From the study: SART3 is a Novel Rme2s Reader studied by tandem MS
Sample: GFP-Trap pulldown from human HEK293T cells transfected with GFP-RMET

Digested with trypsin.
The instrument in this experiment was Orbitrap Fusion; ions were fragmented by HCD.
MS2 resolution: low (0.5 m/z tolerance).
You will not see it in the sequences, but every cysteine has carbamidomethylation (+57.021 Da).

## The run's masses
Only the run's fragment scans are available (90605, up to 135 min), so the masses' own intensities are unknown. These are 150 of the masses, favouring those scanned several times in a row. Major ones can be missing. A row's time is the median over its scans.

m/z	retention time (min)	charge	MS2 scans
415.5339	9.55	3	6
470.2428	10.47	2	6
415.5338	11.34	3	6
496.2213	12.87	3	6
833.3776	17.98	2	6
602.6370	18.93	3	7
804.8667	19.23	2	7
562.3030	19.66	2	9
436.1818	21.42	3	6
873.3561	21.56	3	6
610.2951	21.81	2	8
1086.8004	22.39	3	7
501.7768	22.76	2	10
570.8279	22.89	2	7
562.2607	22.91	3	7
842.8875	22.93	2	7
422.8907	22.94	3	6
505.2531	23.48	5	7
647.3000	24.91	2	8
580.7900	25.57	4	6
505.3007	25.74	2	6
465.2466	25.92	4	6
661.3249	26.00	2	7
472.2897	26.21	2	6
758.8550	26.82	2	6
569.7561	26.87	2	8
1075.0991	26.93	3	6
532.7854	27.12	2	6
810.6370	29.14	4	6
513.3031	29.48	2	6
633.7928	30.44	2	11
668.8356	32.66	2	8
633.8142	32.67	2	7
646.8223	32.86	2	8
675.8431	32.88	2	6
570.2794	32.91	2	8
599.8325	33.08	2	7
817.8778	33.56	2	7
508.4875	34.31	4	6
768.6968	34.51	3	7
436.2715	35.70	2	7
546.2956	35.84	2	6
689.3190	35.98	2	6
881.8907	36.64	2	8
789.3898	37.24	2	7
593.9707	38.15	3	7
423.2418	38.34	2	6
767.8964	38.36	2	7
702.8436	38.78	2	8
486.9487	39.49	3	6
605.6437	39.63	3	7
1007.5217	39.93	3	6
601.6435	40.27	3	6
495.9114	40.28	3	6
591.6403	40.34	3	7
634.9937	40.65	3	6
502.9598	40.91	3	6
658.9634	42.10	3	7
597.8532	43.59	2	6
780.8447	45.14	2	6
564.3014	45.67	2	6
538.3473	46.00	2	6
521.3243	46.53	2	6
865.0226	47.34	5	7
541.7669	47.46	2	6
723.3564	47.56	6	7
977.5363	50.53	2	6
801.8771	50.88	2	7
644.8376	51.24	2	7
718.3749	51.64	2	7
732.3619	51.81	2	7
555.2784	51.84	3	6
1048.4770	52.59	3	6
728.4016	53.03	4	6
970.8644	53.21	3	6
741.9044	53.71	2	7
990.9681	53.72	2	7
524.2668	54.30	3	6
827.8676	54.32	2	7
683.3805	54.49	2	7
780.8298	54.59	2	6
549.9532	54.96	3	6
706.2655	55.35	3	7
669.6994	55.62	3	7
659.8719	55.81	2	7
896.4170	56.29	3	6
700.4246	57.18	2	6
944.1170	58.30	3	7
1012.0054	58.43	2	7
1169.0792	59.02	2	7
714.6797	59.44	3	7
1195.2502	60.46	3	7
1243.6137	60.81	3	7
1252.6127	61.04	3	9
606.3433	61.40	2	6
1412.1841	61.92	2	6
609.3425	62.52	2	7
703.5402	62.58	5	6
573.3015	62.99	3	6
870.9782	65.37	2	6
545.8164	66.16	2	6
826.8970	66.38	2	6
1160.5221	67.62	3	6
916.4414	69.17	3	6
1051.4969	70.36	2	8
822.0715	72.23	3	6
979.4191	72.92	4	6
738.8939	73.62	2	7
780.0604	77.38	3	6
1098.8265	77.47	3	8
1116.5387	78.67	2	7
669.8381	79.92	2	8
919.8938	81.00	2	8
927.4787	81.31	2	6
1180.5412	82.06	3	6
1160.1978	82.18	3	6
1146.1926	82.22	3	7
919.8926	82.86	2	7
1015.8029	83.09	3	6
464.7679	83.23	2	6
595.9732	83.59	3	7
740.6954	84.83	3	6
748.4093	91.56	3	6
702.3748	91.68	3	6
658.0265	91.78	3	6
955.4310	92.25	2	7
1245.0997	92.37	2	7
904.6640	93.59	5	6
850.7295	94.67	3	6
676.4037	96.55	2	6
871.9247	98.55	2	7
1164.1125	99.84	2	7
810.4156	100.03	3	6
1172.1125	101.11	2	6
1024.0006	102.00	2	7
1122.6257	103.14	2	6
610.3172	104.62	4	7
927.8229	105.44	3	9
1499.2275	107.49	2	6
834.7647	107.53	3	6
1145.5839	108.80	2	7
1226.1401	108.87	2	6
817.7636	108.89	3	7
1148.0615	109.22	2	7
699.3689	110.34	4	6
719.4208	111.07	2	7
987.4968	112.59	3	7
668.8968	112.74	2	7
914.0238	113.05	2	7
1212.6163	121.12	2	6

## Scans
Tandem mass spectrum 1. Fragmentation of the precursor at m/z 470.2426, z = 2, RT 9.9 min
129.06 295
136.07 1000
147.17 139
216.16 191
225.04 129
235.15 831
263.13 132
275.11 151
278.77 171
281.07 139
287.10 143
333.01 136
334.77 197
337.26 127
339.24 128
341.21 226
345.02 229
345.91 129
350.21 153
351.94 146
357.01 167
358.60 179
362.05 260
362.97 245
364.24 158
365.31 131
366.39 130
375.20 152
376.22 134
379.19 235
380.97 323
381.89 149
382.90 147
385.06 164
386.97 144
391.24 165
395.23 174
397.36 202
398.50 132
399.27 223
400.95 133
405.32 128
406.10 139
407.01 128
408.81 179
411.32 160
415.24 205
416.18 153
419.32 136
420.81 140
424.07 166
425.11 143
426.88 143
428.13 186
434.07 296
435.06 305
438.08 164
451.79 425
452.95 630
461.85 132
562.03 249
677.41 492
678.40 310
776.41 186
Matched peaks:
m/z 147.17: y1 +K
m/z 275.11: y2 +K
m/z 362.05: y3 +S
m/z 677.41: y6 +DEA
m/z 776.41: y7 +V
m/z 263.13: b2 +YV
m/z 129.06: y1-H2O
m/z 235.15: a2
m/z 350.21: a3
Potential peptides: {"YVDEASKK": "high, 95%"}

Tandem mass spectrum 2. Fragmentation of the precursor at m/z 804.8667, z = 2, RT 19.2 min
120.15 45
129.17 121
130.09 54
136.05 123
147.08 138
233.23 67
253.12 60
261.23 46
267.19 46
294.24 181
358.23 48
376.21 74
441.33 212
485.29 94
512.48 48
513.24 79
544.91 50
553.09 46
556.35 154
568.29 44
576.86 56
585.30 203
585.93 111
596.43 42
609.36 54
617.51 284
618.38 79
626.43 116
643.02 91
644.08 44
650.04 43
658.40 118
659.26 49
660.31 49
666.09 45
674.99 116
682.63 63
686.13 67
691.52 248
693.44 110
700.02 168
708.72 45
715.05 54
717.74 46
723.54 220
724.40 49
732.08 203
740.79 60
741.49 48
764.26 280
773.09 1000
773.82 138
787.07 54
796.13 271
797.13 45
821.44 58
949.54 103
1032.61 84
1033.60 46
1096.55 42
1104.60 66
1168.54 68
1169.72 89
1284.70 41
Matched peaks:
m/z 147.08: y1 +K
m/z 294.24: y2 +F
m/z 441.33: y3 +F
m/z 556.35: y4 +D
m/z 693.44: y5 +H
m/z 821.44: y6 +Q
m/z 949.54: y7 +K
m/z 1096.55: y8 +M[+15.9949]
m/z 617.51: y9(2+) +H
m/z 674.99: y10(2+) +D
m/z 723.54: y11(2+) +P
m/z 261.23: b2 +YP
m/z 376.21: b3 +D
m/z 513.24: b4 +H
m/z 660.31: b5 +M[+15.9949]
m/z 1168.54: b9
m/z 658.40: b10(2+) +F
m/z 732.08: b11(2+) +F
m/z 129.17: y1-H2O
m/z 358.23: b3-H2O
m/z 233.23: a2
m/z 485.29: a4
m/z 796.13: parent-H2O(2+)
m/z 120.15: immonium F
Potential peptides: {"YPDHM[+15.9949]KQHDFFK": "very high, 99%"}

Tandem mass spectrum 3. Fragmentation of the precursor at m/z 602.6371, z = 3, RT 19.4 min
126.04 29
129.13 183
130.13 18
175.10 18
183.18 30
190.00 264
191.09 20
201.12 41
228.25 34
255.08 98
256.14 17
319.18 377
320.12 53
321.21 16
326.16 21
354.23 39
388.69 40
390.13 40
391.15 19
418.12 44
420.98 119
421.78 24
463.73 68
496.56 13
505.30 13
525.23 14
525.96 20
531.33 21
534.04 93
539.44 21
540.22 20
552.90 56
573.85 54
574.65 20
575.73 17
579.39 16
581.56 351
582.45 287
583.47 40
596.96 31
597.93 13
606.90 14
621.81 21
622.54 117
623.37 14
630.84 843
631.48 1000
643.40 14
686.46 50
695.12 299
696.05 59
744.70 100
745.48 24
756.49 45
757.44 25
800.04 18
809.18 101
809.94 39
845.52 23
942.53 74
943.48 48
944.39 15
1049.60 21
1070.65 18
Matched peaks:
m/z 319.18: y3 +SGR
m/z 531.33: y5 +PD
m/z 756.49: y7 +PQ
m/z 534.04: y10(2+) +PGR
m/z 630.84: y12(2+) +PP
m/z 420.98: y12(3+)
m/z 695.12: y13(2+) +K
m/z 809.18: y15(2+) +EV
m/z 190.00: b1 +[+42.0106]-M[+15.9949]
m/z 418.12: b3 +EV
m/z 390.13: a3
m/z 744.70: y14(2+) or b13(2+)
m/z 757.44: y7+i
Potential peptides: {"[+42.0106]-M[+15.9949]EVKPPPGRPQPDSGR": "very high, 99%"}

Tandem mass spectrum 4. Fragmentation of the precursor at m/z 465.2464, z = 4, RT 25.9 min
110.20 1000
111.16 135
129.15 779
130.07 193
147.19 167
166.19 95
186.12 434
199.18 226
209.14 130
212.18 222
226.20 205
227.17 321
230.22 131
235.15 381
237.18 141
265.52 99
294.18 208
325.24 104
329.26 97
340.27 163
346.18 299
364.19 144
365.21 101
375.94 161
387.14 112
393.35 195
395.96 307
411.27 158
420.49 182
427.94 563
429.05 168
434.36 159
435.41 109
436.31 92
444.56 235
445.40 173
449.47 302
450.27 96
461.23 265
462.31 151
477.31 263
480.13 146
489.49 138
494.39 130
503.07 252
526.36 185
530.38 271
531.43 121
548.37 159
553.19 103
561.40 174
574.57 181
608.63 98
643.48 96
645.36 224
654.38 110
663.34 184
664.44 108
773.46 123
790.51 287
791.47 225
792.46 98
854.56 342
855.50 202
Matched peaks:
m/z 147.19: y1 +K
m/z 294.18: y2 +M[+15.9949]
m/z 393.35: y3 +V
m/z 530.38: y4 +H
m/z 643.48: y5 +L
m/z 854.56: y7 +PN
m/z 427.94: y7(2+)
m/z 235.15: b2 +HP
m/z 364.19: b3 +E
m/z 548.37: b5 +LA
m/z 663.34: b6 +D
m/z 503.07: b9(2+) +KNV
m/z 608.63: b11(2+) +PN
m/z 129.15: y1-H2O
m/z 346.18: b3-H2O
m/z 645.36: b6-H2O
m/z 773.46: b7-H2O
m/z 477.31: b4 or y8(2+)
m/z 110.20: immonium H
m/z 531.43: y4+i
m/z 855.50: y7+i
Potential peptides: {"HPELADKNVPNLHVM[+15.9949]K": "very high, 99%"}

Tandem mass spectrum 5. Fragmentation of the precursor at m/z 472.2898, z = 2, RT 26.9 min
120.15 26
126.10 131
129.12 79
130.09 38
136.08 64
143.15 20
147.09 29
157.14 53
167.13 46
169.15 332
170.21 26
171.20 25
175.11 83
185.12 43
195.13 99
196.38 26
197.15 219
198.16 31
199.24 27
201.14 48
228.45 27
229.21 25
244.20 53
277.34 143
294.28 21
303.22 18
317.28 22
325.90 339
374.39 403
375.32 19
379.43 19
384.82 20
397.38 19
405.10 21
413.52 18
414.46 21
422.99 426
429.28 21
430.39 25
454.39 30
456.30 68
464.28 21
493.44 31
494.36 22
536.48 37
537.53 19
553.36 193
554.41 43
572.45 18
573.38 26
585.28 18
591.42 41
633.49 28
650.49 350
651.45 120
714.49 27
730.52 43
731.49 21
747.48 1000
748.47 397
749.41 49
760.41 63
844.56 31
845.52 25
Matched peaks:
m/z 175.11: y1 +R
m/z 456.30: y4 +PIA
m/z 553.36: y5 +P
m/z 277.34: y5(2+)
m/z 650.49: y6 +P
m/z 325.90: y6(2+)
m/z 747.48: y7 +P
m/z 374.39: y7(2+)
m/z 844.56: y8 +P
m/z 422.99: y8(2+)
m/z 197.15: b2 +VP
m/z 294.28: b3 +P
m/z 157.14: y1-H2O
m/z 730.52: y7-NH3
m/z 169.15: a2
m/z 554.41: y5+i
m/z 651.45: y6+i
m/z 731.49: y7-NH3+i
m/z 748.47: y7+i
Potential peptides: {"VPPPPPIAR": "very high, 99%"}

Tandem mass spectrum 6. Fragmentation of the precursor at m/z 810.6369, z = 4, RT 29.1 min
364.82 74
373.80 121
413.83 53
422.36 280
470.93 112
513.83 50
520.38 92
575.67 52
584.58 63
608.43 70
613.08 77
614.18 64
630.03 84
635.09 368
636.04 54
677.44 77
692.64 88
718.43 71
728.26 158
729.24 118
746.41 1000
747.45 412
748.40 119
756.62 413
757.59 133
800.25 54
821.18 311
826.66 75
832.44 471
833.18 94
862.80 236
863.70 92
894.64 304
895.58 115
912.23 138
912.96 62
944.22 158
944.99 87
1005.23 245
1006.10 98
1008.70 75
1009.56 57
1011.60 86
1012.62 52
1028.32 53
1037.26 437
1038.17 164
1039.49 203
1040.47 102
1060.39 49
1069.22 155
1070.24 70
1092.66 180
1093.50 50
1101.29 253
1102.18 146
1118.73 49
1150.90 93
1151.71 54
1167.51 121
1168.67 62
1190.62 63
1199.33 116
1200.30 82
Matched peaks:
m/z 513.83: y10(2+)
m/z 635.09: y12(2+) +NQ
m/z 692.64: y13(2+) +D
m/z 756.62: y15(2+) +GA
m/z 821.18: y16(2+) +E
m/z 894.64: y17(2+) +M[+15.9949]
m/z 944.22: y18(2+) +V
m/z 1037.26: y20(2+) +GE
m/z 1101.29: y21(2+) +Q
m/z 1150.90: y22(2+) +V
m/z 1199.33: y23(2+) +P
m/z 832.44: y24(3+) +P
m/z 746.41: b6
m/z 373.80: b6(2+)
m/z 422.36: b7(2+) +P
m/z 470.93: b8(2+) +P
m/z 1039.49: b9 +V
m/z 520.38: b9(2+)
m/z 1167.51: b10 +Q
m/z 613.08: b11(2+) +G
m/z 677.44: b12(2+) +E
m/z 1011.60: a9
m/z 747.45: b6+i
m/z 1040.47: b9+i
m/z 1168.67: b10+i
Potential peptides: {"RPQYSNPPVQGEVM[+15.9949]EGADNQGAGEQGRPVR": "very high, 99%"}

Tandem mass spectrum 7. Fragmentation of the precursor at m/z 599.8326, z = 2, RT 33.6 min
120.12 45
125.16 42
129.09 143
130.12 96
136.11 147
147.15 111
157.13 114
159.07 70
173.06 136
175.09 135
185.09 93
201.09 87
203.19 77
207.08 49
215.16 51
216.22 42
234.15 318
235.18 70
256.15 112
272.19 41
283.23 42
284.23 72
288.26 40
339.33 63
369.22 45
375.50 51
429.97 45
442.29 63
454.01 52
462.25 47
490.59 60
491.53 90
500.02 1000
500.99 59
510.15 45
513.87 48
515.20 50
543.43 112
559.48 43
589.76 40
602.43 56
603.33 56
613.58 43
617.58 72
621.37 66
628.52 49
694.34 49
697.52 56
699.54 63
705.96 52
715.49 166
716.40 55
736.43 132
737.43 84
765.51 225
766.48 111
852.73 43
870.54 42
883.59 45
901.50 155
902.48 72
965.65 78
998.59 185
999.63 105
Matched peaks:
m/z 147.15: y1 +K
m/z 234.15: y2 +S
m/z 602.43: y5 +RPD
m/z 715.49: y6 +I
m/z 901.50: y7 +W
m/z 998.59: y8 +P
m/z 500.02: y8(2+)
m/z 543.43: y9(2+) +S
m/z 201.09: b2 +LS
m/z 965.65: b8
m/z 129.09: y1-H2O
m/z 697.52: y6-H2O
m/z 883.59: y7-H2O
m/z 736.43: b6-NH3
m/z 173.06: a2
m/z 159.07: immonium W
m/z 716.40: y6+i
m/z 902.48: y7+i
m/z 999.63: y8+i
Potential peptides: {"LSPWIRPDSK": "very high, 99%"}

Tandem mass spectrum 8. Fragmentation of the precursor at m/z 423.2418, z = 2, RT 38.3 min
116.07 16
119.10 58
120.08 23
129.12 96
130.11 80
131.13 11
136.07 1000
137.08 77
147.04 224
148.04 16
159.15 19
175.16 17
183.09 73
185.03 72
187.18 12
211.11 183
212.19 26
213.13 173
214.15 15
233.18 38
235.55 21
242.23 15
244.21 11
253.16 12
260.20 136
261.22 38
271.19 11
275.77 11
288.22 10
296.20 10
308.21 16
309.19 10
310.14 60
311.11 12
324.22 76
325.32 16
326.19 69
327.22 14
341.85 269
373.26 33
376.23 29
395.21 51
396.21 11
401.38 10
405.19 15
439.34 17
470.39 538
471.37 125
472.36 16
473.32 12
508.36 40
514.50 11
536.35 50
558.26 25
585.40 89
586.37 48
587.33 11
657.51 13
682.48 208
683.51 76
Matched peaks:
m/z 147.04: y1 +K
m/z 260.20: y2 +I
m/z 373.26: y3 +L
m/z 470.39: y4 +P
m/z 585.40: y5 +D
m/z 682.48: y6 +P
m/z 341.85: y6(2+)
m/z 376.23: b3 +YPD
m/z 586.37: b5 +PL
m/z 129.12: y1-H2O
m/z 233.18: a2
m/z 471.37: y4+i
m/z 587.33: b5+i
m/z 683.51: y6+i
Potential peptides: {"YPDPLIK": "very high, 99%"}

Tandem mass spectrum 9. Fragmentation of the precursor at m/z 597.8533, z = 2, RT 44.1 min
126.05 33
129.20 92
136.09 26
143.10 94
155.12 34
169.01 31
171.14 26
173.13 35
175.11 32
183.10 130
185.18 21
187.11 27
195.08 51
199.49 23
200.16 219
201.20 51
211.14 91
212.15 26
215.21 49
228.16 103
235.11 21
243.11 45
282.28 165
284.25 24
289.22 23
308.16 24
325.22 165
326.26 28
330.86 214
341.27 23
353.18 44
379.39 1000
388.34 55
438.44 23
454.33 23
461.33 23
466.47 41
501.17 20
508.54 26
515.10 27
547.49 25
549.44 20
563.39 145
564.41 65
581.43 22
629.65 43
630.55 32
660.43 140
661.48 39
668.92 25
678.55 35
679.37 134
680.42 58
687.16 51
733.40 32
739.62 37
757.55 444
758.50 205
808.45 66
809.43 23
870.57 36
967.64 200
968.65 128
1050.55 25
Matched peaks:
m/z 175.11: y1 +R
m/z 563.39: y5
m/z 282.28: y5(2+)
m/z 660.43: y6 +P
m/z 330.86: y6(2+)
m/z 757.55: y7 +P
m/z 379.39: y7(2+)
m/z 870.57: y8 +L
m/z 967.64: y9 +P
m/z 228.16: b2 +NL
m/z 325.22: b3 +P
m/z 438.44: b4 +L
m/z 211.14: b2-NH3
m/z 308.16: b3-NH3
m/z 808.45: b8-H2O
m/z 200.16: a2
m/z 564.41: y5+i
m/z 661.48: y6+i
m/z 758.50: y7+i
m/z 968.65: y9+i
Potential peptides: {"NLPLPPPPPPR": "very high, 99%"}

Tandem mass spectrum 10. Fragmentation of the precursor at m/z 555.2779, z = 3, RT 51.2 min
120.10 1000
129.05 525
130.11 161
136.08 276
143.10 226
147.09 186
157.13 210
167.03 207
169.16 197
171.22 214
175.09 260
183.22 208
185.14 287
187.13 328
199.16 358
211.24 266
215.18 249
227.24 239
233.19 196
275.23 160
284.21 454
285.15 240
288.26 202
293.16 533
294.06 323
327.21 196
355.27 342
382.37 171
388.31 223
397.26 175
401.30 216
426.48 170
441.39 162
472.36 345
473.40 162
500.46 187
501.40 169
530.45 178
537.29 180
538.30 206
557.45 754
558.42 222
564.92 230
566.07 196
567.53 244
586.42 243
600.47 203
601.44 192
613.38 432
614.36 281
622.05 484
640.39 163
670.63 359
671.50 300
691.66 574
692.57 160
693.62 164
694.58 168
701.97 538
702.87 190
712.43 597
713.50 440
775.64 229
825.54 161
Matched peaks:
m/z 175.09: y1 +R
m/z 472.36: y4 +PIS
m/z 600.47: y5 +K
m/z 284.21: y7(3+) +HL
m/z 564.92: y9(2+) +FM
m/z 622.05: y10(2+) +N
m/z 775.64: y12(2+) +FC
m/z 157.13: y1-H2O
m/z 701.97: y11(2+) or b12(2+)
m/z 120.10: immonium F
Potential peptides: {"GGFCNFMHLKPISR": "very high, 99%"}

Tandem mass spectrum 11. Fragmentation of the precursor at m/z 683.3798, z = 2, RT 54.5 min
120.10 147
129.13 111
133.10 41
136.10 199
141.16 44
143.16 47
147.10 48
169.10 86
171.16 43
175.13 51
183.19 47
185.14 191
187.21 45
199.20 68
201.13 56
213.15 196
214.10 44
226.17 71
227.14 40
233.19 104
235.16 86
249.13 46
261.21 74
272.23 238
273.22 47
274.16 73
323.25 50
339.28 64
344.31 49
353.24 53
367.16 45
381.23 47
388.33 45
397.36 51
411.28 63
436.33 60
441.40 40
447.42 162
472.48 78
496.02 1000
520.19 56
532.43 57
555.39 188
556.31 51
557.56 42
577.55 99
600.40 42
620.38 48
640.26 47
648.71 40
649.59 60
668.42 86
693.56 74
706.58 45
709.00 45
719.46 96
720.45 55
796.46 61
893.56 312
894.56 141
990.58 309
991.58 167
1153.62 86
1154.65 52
Matched peaks:
m/z 175.13: y1 +R
m/z 272.23: y2 +P
m/z 555.39: y5 +PGE
m/z 668.42: y6 +L
m/z 796.46: y7 +Q
m/z 893.56: y8 +P
m/z 447.42: y8(2+)
m/z 990.58: y9 +P
m/z 496.02: y9(2+)
m/z 1153.62: y10 +Y
m/z 577.55: y10(2+)
m/z 213.15: b2 +IV
m/z 185.14: a2
m/z 136.10: immonium Y
m/z 556.31: y5+i
m/z 894.56: y8+i
m/z 991.58: y9+i
m/z 1154.65: y10+i
Potential peptides: {"IVYPPQLPGEPR": "very high, 99%"}

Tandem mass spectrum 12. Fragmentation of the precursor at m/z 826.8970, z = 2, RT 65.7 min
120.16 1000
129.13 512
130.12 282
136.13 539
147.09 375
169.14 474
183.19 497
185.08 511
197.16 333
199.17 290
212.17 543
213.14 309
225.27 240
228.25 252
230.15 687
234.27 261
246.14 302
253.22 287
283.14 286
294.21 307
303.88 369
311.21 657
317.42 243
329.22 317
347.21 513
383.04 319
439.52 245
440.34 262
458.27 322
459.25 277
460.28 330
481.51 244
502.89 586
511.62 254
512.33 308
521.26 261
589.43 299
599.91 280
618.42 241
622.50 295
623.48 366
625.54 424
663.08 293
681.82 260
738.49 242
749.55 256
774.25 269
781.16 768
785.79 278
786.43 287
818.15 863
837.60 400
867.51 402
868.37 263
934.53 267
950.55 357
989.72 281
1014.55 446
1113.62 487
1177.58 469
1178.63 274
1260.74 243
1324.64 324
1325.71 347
Matched peaks:
m/z 147.09: y1 +K
m/z 246.14: y2 +V
m/z 347.21: y3 +T
m/z 460.28: y4 +L
m/z 623.48: y5 +Y
m/z 738.49: y6 +D
m/z 867.51: y7 +E
m/z 1014.55: y8 +M[+15.9949]
m/z 1177.58: y9 +Y
m/z 589.43: y9(2+)
m/z 1324.64: y10 +F
m/z 663.08: y10(2+)
m/z 230.15: b2 +QT
m/z 329.22: b3 +V
m/z 786.43: b6 +FYM[+15.9949]
m/z 129.13: y1-H2O
m/z 228.25: y2-H2O
m/z 212.17: b2-H2O
m/z 311.21: b3-H2O
m/z 458.27: b4-H2O
m/z 818.15: parent-H2O(2+)
m/z 120.16: immonium F
m/z 136.13: immonium Y
m/z 868.37: y7+i
m/z 1178.63: y9+i
Potential peptides: {"QTVFYM[+15.9949]EDYLTVK": "very high, 99%"}

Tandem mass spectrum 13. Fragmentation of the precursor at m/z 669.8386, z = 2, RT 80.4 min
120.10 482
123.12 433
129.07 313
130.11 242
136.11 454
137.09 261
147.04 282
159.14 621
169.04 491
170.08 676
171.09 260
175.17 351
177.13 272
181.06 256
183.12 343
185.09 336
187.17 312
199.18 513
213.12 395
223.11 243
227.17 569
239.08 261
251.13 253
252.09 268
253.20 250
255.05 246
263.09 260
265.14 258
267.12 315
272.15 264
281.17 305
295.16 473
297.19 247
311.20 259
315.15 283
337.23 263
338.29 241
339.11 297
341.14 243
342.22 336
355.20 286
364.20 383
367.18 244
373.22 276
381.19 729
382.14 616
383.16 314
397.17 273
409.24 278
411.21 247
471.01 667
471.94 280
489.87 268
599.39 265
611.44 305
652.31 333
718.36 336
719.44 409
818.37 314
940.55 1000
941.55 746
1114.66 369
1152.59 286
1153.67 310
Matched peaks:
m/z 175.17: y1 +R
m/z 272.15: y2 +P
m/z 373.22: y3 +T
m/z 599.39: y5 +LL
m/z 940.55: y8 +PED
m/z 471.01: y8(2+)
m/z 1152.59: y10 +PD
m/z 255.05: y2-NH3
m/z 355.20: y3-H2O
m/z 381.19: b3-H2O
m/z 941.55: y8+i
Potential peptides: {"WPDPEDLLTPR": "very high, 99%"}

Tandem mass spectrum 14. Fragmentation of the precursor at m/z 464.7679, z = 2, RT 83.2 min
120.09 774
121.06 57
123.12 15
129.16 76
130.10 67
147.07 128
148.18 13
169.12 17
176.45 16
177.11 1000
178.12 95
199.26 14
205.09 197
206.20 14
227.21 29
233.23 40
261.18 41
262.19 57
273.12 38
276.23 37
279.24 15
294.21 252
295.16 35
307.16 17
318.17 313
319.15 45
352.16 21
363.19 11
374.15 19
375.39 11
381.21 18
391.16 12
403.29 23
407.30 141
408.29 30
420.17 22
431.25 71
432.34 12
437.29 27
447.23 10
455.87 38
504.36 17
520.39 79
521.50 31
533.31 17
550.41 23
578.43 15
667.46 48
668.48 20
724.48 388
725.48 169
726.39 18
Matched peaks:
m/z 147.07: y1 +K
m/z 294.21: y2 +F
m/z 407.30: y3 +L
m/z 520.39: y4 +I
m/z 667.46: y5 +F
m/z 724.48: y6 +G
m/z 205.09: b2 +GF
m/z 262.19: b3 +G
m/z 129.16: y1-H2O
m/z 276.23: y2-H2O
m/z 177.11: a2
m/z 455.87: parent-H2O(2+)
m/z 120.09: immonium F
m/z 408.29: y3+i
m/z 521.50: y4+i
m/z 668.48: y5+i
m/z 725.48: y6+i
Potential peptides: {"GFGFILFK": "very high, 99%"}

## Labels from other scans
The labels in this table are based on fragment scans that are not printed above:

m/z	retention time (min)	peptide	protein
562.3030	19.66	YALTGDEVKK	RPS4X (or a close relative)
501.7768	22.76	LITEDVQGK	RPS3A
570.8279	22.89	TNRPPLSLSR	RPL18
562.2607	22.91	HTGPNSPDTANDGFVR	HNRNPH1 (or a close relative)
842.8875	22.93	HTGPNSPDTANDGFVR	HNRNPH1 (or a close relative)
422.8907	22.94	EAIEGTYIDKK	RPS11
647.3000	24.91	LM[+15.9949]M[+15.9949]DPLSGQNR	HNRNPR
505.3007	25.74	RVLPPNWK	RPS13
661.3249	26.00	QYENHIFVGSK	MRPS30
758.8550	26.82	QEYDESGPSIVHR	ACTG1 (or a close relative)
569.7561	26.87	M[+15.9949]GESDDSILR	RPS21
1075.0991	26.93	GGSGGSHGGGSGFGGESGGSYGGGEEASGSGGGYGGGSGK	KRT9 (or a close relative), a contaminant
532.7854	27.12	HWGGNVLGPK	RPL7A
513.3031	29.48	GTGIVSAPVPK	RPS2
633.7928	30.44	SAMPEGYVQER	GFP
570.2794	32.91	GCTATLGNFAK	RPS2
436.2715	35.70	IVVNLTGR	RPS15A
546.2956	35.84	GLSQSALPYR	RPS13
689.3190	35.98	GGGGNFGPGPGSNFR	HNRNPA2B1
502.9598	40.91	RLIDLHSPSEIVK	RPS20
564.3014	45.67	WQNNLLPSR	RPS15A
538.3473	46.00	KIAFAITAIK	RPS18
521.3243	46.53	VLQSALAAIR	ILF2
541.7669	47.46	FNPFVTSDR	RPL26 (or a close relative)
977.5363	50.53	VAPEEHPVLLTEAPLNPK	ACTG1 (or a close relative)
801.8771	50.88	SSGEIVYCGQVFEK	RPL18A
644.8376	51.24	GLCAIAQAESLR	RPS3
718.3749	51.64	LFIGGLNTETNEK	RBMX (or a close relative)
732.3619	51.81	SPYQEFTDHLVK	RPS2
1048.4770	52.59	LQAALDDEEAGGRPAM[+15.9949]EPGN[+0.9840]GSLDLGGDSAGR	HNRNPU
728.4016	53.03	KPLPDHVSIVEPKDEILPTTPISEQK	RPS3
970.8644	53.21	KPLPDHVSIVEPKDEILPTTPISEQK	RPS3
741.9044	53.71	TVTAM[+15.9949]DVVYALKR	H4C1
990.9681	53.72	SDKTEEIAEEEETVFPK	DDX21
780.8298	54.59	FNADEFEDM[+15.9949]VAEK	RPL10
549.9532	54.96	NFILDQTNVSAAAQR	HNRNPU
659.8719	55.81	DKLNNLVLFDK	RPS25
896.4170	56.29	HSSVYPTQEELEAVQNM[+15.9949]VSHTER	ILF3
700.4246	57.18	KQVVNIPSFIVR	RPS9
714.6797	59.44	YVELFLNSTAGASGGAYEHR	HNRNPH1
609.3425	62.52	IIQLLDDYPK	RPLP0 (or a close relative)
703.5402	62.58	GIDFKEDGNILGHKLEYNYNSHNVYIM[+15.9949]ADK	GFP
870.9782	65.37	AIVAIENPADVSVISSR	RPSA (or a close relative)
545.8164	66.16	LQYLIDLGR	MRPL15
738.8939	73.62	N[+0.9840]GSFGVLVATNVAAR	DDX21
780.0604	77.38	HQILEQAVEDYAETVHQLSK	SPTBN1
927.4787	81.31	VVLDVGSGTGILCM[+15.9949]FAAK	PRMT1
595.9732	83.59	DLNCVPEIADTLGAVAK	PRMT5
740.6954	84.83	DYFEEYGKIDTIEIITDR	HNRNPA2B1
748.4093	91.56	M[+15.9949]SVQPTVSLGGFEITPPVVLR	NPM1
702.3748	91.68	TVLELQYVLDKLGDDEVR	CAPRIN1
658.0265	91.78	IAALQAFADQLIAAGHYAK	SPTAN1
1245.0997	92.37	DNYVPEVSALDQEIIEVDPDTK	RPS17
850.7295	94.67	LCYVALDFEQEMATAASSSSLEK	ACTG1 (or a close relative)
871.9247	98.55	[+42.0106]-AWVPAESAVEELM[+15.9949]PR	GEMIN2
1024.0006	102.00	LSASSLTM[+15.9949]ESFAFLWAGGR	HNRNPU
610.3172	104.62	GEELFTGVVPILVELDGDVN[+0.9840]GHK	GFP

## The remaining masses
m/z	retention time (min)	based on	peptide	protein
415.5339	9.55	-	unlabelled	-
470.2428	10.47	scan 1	YVDEASKK	RPS16
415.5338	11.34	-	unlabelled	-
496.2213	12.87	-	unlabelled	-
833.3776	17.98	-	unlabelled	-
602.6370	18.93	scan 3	[+42.0106]-M[+15.9949]EVKPPPGRPQPDSGR	HNRNPA3
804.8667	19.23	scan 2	YPDHM[+15.9949]KQHDFFK	GFP
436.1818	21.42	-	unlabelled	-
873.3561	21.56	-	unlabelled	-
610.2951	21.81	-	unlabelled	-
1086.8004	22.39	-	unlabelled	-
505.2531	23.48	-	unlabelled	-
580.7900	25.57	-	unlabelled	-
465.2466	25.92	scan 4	HPELADKNVPNLHVM[+15.9949]K	RPS10 (or a close relative)
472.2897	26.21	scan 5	VPPPPPIAR	HNRNPC
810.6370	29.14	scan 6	RPQYSNPPVQGEVM[+15.9949]EGADNQGAGEQGRPVR	YBX1
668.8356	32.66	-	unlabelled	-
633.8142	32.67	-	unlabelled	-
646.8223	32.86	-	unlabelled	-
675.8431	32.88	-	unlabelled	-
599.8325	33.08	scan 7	LSPWIRPDSK	PRMT5
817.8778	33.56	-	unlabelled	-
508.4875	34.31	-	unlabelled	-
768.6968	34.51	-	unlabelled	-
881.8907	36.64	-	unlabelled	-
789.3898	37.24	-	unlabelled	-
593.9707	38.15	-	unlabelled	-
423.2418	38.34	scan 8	YPDPLIK	RPS4X (or a close relative)
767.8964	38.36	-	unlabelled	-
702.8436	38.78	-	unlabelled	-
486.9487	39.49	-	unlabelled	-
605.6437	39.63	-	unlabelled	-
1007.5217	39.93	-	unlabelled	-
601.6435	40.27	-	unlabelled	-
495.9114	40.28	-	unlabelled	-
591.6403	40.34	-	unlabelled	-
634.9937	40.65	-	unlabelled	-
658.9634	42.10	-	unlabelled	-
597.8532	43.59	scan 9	NLPLPPPPPPR	HNRNPK
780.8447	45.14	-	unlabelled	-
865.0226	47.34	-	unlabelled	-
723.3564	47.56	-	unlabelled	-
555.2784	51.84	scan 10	GGFCNFMHLKPISR	U2AF1
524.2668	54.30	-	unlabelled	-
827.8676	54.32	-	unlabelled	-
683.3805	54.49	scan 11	IVYPPQLPGEPR	MRPL22
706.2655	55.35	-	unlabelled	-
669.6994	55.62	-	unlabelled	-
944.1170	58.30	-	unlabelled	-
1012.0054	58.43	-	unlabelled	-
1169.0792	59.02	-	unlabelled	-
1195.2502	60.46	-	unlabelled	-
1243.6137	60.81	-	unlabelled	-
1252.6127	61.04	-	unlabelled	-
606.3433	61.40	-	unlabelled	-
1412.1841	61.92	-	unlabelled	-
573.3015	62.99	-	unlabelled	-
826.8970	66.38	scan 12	QTVFYM[+15.9949]EDYLTVK	PRMT1
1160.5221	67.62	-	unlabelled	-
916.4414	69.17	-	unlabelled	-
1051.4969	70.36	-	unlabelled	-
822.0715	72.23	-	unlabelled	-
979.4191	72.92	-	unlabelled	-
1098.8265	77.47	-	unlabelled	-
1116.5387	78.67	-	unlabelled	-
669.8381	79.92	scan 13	WPDPEDLLTPR	GADD45GIP1
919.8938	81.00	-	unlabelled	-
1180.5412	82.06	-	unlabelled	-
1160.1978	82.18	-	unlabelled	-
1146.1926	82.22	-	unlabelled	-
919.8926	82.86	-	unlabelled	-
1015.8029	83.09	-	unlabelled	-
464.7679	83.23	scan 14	GFGFILFK	HNRNPAB
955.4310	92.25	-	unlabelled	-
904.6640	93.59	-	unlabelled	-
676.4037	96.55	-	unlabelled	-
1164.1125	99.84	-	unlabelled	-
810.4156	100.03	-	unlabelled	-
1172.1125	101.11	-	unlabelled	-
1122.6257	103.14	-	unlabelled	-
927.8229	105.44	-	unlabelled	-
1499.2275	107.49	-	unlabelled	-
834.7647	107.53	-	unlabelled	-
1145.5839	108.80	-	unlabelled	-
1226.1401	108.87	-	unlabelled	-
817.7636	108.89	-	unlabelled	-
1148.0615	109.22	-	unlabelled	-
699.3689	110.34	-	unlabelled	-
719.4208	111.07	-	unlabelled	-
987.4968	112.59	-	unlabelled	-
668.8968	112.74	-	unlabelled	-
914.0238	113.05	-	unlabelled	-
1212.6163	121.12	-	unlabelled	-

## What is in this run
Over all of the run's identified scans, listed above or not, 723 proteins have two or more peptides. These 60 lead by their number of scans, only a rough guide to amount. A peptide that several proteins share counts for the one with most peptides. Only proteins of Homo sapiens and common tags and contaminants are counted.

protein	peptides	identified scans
Green fluorescent protein (GFP, P42212, Aequorea victoria)	33	1576
Actin, cytoplasmic 2 (ACTG1, P63261)	33	582
Spectrin alpha chain, non-erythrocytic 1 (SPTAN1, Q13813)	128	375
Heterogeneous nuclear ribonucleoprotein U (HNRNPU, Q00839)	48	295
Complement component 1 Q subcomponent-binding protein, mitochondrial (C1QBP, Q07021)	14	295
Spectrin beta chain, non-erythrocytic 1 (SPTBN1, Q01082)	97	264
Alpha-actinin-4 (ACTN4, O43707)	52	242
Heterogeneous nuclear ribonucleoprotein A1 (HNRNPA1, P09651)	29	233
Heat shock cognate 71 kDa protein (HSPA8, P11142)	35	217
Protein arginine N-methyltransferase 1 (PRMT1, Q99873)	26	183
Small ribosomal subunit protein eS1 (RPS3A, P61247)	22	179
Small ribosomal subunit protein uS3 (RPS3, P23396)	22	174
Nucleolar RNA helicase 2 (DDX21, Q9NR30)	40	173
Heterogeneous nuclear ribonucleoprotein H (HNRNPH1, P31943)	16	168
ATP-dependent RNA helicase A (DHX9, Q08211)	46	161
Heterogeneous nuclear ribonucleoproteins A2/B1 (HNRNPA2B1, P22626)	24	159
Probable ATP-dependent RNA helicase DDX5 (DDX5, P17844)	39	151
Protein arginine N-methyltransferase 5 (PRMT5, O14744)	31	134
Heterogeneous nuclear ribonucleoprotein A3 (HNRNPA3, P51991)	29	132
Small ribosomal subunit protein eS4, X isoform (RPS4X, P62701)	20	129
Nucleolin (NCL, P19338)	24	126
Small ribosomal subunit protein eS12 (RPS12, P25398)	11	125
ATP-dependent RNA helicase DDX3X (DDX3X, O00571)	34	123
Heat shock 70 kDa protein 1A (HSPA1A, P0DMV8)	30	117
Small ribosomal subunit protein uS5 (RPS2, P15880)	13	115
Interleukin enhancer-binding factor 3 (ILF3, Q12906)	38	114
Heterogeneous nuclear ribonucleoprotein Q (SYNCRIP, O60506)	30	114
Polyadenylate-binding protein 1 (PABPC1, P11940)	32	113
Small ribosomal subunit protein uS9 (RPS16, P62249)	15	111
Y-box-binding protein 1 (YBX1, P67809)	18	106
Small ribosomal subunit protein eS7 (RPS7, P62081)	14	102
Vimentin (VIM, P08670)	31	101
Keratin, type II cytoskeletal 1 (KRT1, P04264), a common contaminant	34	100
Large ribosomal subunit protein uL4 (RPL4, P36578)	24	99
Small ribosomal subunit protein uS2 (RPSA, P08865)	19	99
Small ribosomal subunit protein uS7 (RPS5, P46782)	12	98
Heterogeneous nuclear ribonucleoprotein K (HNRNPK, P61978)	22	97
Small ribosomal subunit protein uS4 (RPS9, P46781)	14	96
Small ribosomal subunit protein uS15 (RPS13, P62277)	15	95
Small ribosomal subunit protein mS22 (MRPS22, P82650)	23	94
Heterogeneous nuclear ribonucleoprotein M (HNRNPM, P52272)	25	90
Ras GTPase-activating protein-binding protein 1 (G3BP1, Q13283)	19	90
Small ribosomal subunit protein uS13 (RPS18, P62269)	16	88
Heterogeneous nuclear ribonucleoprotein D0 (HNRNPD, Q14103)	15	85
Heterogeneous nuclear ribonucleoprotein R (HNRNPR, O43390)	20	84
Small ribosomal subunit protein uS8 (RPS15A, P62244)	11	82
ATP-dependent RNA helicase DHX30 (DHX30, Q7L2E3)	35	81
Keratin, type I cytoskeletal 10 (KRT10, P13645), a common contaminant	27	81
Drebrin (DBN1, Q16643)	22	80
Large ribosomal subunit protein uL30 (RPL7, P18124)	17	80
Interleukin enhancer-binding factor 2 (ILF2, Q12905)	18	79
Small ribosomal subunit protein eS10 (RPS10, P46783)	9	79
Leucine-rich PPR motif-containing protein, mitochondrial (LRPPRC, P42704)	35	77
Large ribosomal subunit protein eL8 (RPL7A, P62424)	20	77
SERPINE1 mRNA-binding protein 1 (SERBP1, Q8NC51)	20	77
Small ribosomal subunit protein eS8 (RPS8, P62241)	14	77
Insulin-like growth factor 2 mRNA-binding protein 1 (IGF2BP1, Q9NZI8)	21	76
Large ribosomal subunit protein uL3 (RPL3, P39023)	18	76
Tubulin beta chain (TUBB, P07437)	22	74
Large ribosomal subunit protein uL10 (RPLP0, P05388)	17	73